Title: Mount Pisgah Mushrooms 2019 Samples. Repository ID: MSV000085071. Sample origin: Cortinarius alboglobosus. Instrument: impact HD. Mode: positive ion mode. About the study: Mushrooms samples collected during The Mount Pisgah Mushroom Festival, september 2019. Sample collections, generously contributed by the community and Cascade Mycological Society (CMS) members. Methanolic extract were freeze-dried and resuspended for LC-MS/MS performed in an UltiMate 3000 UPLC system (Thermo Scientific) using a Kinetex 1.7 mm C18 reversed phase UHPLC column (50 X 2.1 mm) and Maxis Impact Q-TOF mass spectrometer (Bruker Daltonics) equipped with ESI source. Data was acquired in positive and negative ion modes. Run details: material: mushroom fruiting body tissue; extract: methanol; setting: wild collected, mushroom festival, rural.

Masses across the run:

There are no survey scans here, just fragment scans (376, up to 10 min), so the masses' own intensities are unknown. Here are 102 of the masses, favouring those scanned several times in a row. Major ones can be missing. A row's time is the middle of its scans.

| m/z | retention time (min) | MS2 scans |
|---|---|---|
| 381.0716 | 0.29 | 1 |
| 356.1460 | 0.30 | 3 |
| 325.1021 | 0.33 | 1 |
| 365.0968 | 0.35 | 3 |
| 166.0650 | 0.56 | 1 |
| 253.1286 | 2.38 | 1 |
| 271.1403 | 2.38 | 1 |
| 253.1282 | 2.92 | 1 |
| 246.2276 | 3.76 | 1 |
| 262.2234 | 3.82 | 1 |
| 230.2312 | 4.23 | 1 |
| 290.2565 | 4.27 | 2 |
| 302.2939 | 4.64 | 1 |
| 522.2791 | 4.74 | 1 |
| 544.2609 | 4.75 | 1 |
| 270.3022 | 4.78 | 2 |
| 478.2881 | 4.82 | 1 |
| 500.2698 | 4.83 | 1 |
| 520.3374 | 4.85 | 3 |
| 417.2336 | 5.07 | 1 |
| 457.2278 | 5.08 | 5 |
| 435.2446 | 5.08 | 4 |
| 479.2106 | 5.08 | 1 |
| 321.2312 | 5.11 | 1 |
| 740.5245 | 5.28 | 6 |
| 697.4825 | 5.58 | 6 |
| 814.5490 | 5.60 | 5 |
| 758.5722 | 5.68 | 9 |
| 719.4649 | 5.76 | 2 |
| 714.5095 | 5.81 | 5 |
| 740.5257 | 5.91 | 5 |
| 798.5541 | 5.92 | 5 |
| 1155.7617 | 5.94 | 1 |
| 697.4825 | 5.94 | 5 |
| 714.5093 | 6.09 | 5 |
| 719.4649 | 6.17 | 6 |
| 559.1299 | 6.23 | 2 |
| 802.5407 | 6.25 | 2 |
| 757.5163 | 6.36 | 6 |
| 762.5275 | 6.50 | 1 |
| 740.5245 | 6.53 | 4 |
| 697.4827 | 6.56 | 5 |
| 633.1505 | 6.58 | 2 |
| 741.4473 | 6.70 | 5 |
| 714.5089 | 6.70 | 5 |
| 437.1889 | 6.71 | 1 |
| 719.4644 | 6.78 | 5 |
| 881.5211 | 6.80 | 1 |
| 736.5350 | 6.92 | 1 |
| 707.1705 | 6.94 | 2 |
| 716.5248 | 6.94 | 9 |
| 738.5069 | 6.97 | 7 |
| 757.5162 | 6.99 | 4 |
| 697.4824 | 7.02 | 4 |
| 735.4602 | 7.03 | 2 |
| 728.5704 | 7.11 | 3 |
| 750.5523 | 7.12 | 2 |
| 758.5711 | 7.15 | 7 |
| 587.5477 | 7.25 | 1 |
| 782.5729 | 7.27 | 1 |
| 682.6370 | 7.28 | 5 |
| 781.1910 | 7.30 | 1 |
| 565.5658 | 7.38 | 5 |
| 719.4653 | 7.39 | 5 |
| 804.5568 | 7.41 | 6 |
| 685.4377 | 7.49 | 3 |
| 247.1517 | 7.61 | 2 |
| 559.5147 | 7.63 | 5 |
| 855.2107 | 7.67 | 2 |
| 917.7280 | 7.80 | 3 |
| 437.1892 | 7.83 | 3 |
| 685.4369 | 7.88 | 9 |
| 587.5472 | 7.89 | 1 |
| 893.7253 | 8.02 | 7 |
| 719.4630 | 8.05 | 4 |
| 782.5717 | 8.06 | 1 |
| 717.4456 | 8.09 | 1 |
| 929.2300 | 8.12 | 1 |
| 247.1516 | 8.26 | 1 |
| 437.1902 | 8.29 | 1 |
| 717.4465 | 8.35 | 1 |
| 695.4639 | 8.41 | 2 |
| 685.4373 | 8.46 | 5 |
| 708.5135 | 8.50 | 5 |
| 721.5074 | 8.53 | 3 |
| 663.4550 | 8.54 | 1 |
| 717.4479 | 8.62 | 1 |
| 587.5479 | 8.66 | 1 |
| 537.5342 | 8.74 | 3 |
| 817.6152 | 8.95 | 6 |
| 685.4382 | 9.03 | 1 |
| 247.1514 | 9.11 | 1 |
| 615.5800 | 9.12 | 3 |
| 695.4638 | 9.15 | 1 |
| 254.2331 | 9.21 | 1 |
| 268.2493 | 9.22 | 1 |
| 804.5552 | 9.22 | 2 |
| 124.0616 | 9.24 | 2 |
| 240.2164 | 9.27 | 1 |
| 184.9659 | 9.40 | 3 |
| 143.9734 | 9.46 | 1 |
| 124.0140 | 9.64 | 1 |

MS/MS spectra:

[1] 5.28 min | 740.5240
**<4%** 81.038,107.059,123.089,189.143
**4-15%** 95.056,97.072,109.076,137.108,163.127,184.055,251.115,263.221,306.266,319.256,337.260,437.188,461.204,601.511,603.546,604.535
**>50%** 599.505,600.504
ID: phosphatidylethanolamine; PE 36:4; C41H74NO8P; [M+H]+. Sum composition; the individual chains are not resolved.
Peak assignments:
  599.505 C39H67O4+ loss of C2H8NO4P
  263.221 C14H31O4+

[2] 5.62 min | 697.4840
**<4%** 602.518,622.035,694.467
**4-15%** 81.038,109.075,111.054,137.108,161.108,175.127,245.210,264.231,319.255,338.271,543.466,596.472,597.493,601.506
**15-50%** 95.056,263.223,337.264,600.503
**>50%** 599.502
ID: C39H70O8P+; most likely C39H69O8P as [M+H]+. No structure assigned. Estimated probability 0.92. Class: Glycerophospholipids.
Peak assignments:
  599.502 C39H67O4+ loss of H3PO4
  263.223 C14H31O4+
  245.210 C14H29O3+

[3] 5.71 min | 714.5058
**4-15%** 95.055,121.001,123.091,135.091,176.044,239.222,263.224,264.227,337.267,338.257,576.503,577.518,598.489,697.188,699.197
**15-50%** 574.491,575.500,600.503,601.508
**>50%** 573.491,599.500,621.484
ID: phosphatidylethanolamine; PE 34:3; C39H72NO8P; [M+H]+.
Peak assignments:
  621.484 C34H70O7P+ loss of C5H3NO
  601.508 C38H67NO4+•
  577.518 C37H69O4+ loss of C2H4NO4P

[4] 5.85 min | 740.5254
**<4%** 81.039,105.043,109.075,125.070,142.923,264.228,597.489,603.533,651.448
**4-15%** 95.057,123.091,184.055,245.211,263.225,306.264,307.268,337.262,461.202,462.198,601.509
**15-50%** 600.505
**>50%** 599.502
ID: phosphatidylethanolamine; PE 36:4; C41H74NO8P; [M+H]+. Sum composition; the individual chains are not resolved.
Peak assignments:
  599.502 C39H67O4+ loss of C2H8NO4P
  306.264 C16H36NO4+
  245.211 C14H29O3+

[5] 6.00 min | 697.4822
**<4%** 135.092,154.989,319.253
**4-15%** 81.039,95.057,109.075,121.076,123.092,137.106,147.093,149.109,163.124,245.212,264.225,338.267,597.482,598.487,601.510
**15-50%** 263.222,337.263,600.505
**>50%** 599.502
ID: C39H70O8P+; most likely C39H69O8P as [M+H]+. No structure assigned. Estimated probability 0.94.
Peak assignments:
  599.502 C39H67O4+ loss of H3PO4
  263.222 C14H31O4+
  245.212 C14H29O3+

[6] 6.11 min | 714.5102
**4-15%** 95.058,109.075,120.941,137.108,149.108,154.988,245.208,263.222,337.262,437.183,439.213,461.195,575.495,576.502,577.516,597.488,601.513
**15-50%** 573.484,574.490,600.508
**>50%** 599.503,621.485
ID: phosphatidylethanolamine; PE 34:3; C39H72NO8P; [M+H]+.
Peak assignments:
  621.485 C34H70O7P+ loss of C5H3NO
  577.516 C37H69O4+ loss of C2H4NO4P
  337.262 C20H35NO3+•
  263.222 C14H31O4+

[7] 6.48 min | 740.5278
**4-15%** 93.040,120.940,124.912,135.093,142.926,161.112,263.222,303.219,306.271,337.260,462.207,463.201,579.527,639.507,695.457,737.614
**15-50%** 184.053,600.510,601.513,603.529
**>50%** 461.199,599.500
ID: Fragments are those of a phosphatidylethanolamine. Mass fits PE 36:4, C41H74NO8P, as [M+H]+.
Peak assignments:
  600.510 C35H71NO4P+ loss of C6H4O4
  263.222 C14H31O4+

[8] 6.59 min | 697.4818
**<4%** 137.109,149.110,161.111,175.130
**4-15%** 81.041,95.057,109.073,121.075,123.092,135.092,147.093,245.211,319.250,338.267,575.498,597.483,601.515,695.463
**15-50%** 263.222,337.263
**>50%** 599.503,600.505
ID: C39H70O8P+; most likely C39H69O8P as [M+H]+. No structure assigned. Estimated probability 0.94. Class: Glycerophospholipids.
Peak assignments:
  599.503 C39H67O4+ loss of H3PO4
  263.222 C14H31O4+
  245.211 C14H29O3+

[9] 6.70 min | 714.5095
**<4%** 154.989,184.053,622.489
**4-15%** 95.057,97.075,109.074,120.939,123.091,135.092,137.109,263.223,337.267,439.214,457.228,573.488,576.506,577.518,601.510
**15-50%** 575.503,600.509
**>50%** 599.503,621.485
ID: Likely the lipid PE 34:3 (C39H72NO8P, [M+H]+). A better scan would help confirm this. Estimated probability 0.82.
Peak assignments:
  621.485 C34H70O7P+ loss of C5H3NO
  577.518 C37H69O4+ loss of C2H4NO4P
  575.503 C37H67O4+ loss of C2H6NO4P
  573.488 C37H65O4+ loss of C2H8NO4P
  263.223 C14H31O4+

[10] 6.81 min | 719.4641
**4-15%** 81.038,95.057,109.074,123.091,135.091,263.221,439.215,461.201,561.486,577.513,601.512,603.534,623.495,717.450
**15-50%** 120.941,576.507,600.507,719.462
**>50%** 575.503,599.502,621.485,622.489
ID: Likely the lipid PA 36:4 (C39H69O8P, [M+Na]+). A better scan would help confirm this. Estimated probability 0.87.
Peak assignments:
  719.462 C39H69NaO8P+ precursor
  621.485 C39H66NaO4+ loss of H3PO4
  599.502 C37H68NaO4+ loss of C2HO4P
  263.221 C14H31O4+

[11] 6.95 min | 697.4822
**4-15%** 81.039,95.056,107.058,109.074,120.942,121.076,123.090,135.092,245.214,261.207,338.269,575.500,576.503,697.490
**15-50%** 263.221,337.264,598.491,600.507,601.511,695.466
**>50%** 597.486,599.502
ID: C39H70O8P+; most likely C39H69O8P as [M+H]+. No structure assigned. Estimated probability 0.92. Class: Glycerophospholipids.
Peak assignments:
  599.502 C39H67O4+ loss of H3PO4
  597.486 C39H65O4+
  263.221 C14H31O4+
  261.207 C14H29O4+

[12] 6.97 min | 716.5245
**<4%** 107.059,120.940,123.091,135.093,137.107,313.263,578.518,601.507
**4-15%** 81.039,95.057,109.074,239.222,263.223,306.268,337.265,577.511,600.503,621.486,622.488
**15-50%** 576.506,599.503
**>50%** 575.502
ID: [M+H]+ of PE 34:2, C39H74NO8P (rule-based lipid annotation).
Peak assignments:
  621.486 C34H70O7P+ loss of C5H5NO
  575.502 C37H67O4+ loss of C2H8NO4P

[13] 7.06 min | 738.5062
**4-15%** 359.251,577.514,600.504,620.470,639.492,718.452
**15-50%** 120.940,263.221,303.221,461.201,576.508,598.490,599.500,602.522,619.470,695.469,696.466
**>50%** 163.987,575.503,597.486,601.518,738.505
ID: Elutes with scan 12, and the two masses fit one molecule, C39H74NO8P, as [M+H]+ there and [M+Na]+ here. Likely the lipid PE 34:2 (C39H74NO8P, [M+Na]+). Another ion of the same compound would help confirm this. Estimated probability 0.79.
Peak assignments:
  738.505 C39H74NNaO8P+ precursor
  601.518 C37H70NaO4+ loss of C2H4NO4P
  599.500 C37H68NaO4+ loss of C2H6NO4P
  263.221 C14H31O4+

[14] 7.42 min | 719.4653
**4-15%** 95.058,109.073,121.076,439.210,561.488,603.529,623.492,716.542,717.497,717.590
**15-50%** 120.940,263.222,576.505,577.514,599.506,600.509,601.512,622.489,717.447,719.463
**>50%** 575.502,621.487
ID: C39H69NaO8P+; most likely C39H69O8P as [M+Na]+. No structure assigned. A better scan would help confirm this. Estimated probability 0.84.
Peak assignments:
  719.463 C39H69NaO8P+ precursor
  621.487 C39H66NaO4+ loss of H3PO4
  263.222 C14H31O4+

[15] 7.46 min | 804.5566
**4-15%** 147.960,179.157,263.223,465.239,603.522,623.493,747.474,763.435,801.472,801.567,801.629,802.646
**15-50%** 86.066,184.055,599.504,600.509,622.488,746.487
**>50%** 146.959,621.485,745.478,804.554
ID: Tentatively the lipid PC 36:4 (C44H80NO8P, [M+Na]+). A better scan would help confirm this. Estimated probability 0.61.
Peak assignments:
  804.554 C44H80NNaO8P+ precursor
  746.487 C41H72NaO8P+•
  745.478 C41H71NaO8P+ loss of C3H9N
  263.223 C14H31O4+

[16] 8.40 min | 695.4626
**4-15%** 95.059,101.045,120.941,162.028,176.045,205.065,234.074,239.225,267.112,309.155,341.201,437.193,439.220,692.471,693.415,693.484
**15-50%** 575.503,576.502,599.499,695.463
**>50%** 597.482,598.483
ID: Lipid PA 34:2 (C37H69O8P, [M+Na]+); chains and positions are not fixed. Estimated probability 0.93.
Peak assignments:
  695.463 C37H69NaO8P+ precursor
  599.499 C37H68NaO4+ loss of HO4P
  597.482 C37H66NaO4+ loss of H3PO4
  575.503 C35H68NaO4+ loss of C2HO4P
  439.220 C21H37NaO6P+
  267.112 C12H21NaO3P+
  205.065 C15H9O+
  176.045 C8H9NaO3+•

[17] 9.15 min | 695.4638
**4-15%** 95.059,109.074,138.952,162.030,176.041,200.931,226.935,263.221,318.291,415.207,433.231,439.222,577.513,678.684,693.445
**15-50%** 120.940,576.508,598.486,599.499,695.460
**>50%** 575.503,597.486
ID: Likely the lipid PA 34:2 (C37H69O8P, [M+Na]+). Estimated probability 0.88.
Peak assignments:
  695.460 C37H69NaO8P+ precursor
  599.499 C37H68NaO4+ loss of HO4P
  597.486 C37H66NaO4+ loss of H3PO4
  575.503 C35H68NaO4+ loss of C2HO4P
  439.222 C21H37NaO6P+
  433.231 C19H39NaO7P+
  263.221 C14H31O4+

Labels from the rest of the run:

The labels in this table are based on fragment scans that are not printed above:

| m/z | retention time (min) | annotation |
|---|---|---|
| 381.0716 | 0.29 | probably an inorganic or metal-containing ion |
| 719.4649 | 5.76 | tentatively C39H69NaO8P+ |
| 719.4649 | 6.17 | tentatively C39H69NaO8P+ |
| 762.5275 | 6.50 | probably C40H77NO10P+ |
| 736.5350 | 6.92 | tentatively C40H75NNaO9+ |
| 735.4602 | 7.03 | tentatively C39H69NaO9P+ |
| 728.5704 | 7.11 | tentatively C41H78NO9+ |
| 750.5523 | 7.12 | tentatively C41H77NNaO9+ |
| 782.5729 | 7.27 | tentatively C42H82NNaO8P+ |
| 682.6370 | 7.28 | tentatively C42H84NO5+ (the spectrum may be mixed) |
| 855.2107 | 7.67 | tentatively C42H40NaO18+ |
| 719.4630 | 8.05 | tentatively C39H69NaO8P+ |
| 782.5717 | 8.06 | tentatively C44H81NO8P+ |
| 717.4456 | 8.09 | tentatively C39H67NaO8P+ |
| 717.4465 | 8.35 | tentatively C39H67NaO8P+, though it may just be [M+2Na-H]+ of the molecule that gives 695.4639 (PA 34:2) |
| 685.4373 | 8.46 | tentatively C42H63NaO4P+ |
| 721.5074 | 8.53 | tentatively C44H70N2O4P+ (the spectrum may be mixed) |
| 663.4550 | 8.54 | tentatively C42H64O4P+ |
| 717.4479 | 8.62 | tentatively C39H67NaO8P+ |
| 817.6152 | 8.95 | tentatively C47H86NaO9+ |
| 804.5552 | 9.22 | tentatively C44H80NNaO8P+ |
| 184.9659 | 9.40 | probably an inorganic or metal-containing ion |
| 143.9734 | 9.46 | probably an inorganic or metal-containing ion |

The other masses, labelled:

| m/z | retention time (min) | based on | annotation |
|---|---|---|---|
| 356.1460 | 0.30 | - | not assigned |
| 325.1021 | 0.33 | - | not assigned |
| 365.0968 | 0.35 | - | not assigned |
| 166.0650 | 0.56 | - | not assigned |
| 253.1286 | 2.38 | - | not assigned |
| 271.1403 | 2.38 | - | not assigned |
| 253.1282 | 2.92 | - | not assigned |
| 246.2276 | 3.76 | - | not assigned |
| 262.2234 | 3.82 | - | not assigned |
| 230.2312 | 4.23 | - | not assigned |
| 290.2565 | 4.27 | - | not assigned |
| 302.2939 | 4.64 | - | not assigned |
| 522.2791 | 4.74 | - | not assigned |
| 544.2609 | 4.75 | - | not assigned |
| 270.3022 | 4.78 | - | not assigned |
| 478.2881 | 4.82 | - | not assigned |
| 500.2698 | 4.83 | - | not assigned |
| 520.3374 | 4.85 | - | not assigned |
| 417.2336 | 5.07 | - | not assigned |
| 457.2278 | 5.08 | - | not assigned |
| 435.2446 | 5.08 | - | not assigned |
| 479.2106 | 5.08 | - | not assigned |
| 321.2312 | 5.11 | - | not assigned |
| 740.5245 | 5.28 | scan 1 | PE 36:4, C41H74NO8P [M+H]+ |
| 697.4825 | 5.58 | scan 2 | probably C39H69O8P [M+H]+ |
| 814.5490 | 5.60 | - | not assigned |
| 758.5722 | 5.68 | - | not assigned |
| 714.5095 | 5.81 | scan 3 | PE 34:3, C39H72NO8P [M+H]+ |
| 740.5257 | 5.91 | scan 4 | PE 36:4, C41H74NO8P [M+H]+ |
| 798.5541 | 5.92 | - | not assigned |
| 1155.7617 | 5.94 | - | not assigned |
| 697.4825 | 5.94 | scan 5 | probably C39H69O8P [M+H]+ |
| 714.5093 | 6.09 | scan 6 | PE 34:3, C39H72NO8P [M+H]+ |
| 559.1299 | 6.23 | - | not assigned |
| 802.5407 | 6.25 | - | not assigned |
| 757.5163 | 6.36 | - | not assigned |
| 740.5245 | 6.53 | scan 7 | PE 36:4, C41H74NO8P [M+H]+ |
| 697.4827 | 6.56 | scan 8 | probably C39H69O8P [M+H]+ |
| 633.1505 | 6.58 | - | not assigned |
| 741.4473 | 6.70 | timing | probably [M+2Na-H]+ of the molecule that gives 719.4644 (likely PA 36:4) |
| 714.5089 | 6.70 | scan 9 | likely PE 34:3, C39H72NO8P [M+H]+ |
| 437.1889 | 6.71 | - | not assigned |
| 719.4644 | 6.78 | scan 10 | likely PA 36:4, C39H69O8P [M+Na]+ |
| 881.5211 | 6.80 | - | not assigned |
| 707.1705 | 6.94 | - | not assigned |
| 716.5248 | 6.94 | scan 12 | PE 34:2, C39H74NO8P [M+H]+ |
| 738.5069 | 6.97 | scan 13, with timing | probably [M+Na]+ of the molecule that gives 716.5248 (PE 34:2) |
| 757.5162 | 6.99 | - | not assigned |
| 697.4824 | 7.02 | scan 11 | probably C39H69O8P [M+H]+ |
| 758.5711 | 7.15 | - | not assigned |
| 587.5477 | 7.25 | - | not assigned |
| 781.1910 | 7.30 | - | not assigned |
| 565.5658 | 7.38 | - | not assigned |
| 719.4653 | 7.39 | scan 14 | probably C39H69O8P [M+Na]+ |
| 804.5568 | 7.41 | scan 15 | tentatively PC 36:4, C44H80NO8P [M+Na]+ |
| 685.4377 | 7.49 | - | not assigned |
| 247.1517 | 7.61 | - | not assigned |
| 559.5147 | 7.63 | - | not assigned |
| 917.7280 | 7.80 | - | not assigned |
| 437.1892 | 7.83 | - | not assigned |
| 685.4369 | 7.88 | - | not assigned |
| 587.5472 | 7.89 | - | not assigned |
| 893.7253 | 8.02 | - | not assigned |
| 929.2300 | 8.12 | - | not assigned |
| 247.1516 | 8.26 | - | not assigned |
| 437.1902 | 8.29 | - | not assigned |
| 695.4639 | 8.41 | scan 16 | PA 34:2, C37H69O8P [M+Na]+ |
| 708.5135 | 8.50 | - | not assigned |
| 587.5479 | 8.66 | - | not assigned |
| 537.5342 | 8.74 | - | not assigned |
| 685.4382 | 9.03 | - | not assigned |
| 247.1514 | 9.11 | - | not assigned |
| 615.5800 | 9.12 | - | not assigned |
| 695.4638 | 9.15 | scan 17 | likely PA 34:2, C37H69O8P [M+Na]+ |
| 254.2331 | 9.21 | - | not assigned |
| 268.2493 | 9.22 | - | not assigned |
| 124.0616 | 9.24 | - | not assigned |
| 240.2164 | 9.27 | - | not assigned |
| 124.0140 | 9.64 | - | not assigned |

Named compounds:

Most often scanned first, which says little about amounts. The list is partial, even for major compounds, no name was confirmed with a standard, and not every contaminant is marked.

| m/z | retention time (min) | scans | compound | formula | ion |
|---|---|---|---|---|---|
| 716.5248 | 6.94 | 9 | PE 34:2 | C39H74NO8P | [M+H]+ |
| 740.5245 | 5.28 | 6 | PE 36:4 | C41H74NO8P | [M+H]+ |
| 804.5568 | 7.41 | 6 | tentatively PC 36:4 | C44H80NO8P | [M+Na]+ |
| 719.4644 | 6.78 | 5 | likely PA 36:4 | C39H69O8P | [M+Na]+ |
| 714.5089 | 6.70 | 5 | likely PE 34:3 | C39H72NO8P | [M+H]+ |
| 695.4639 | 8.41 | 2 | PA 34:2 | C37H69O8P | [M+Na]+ |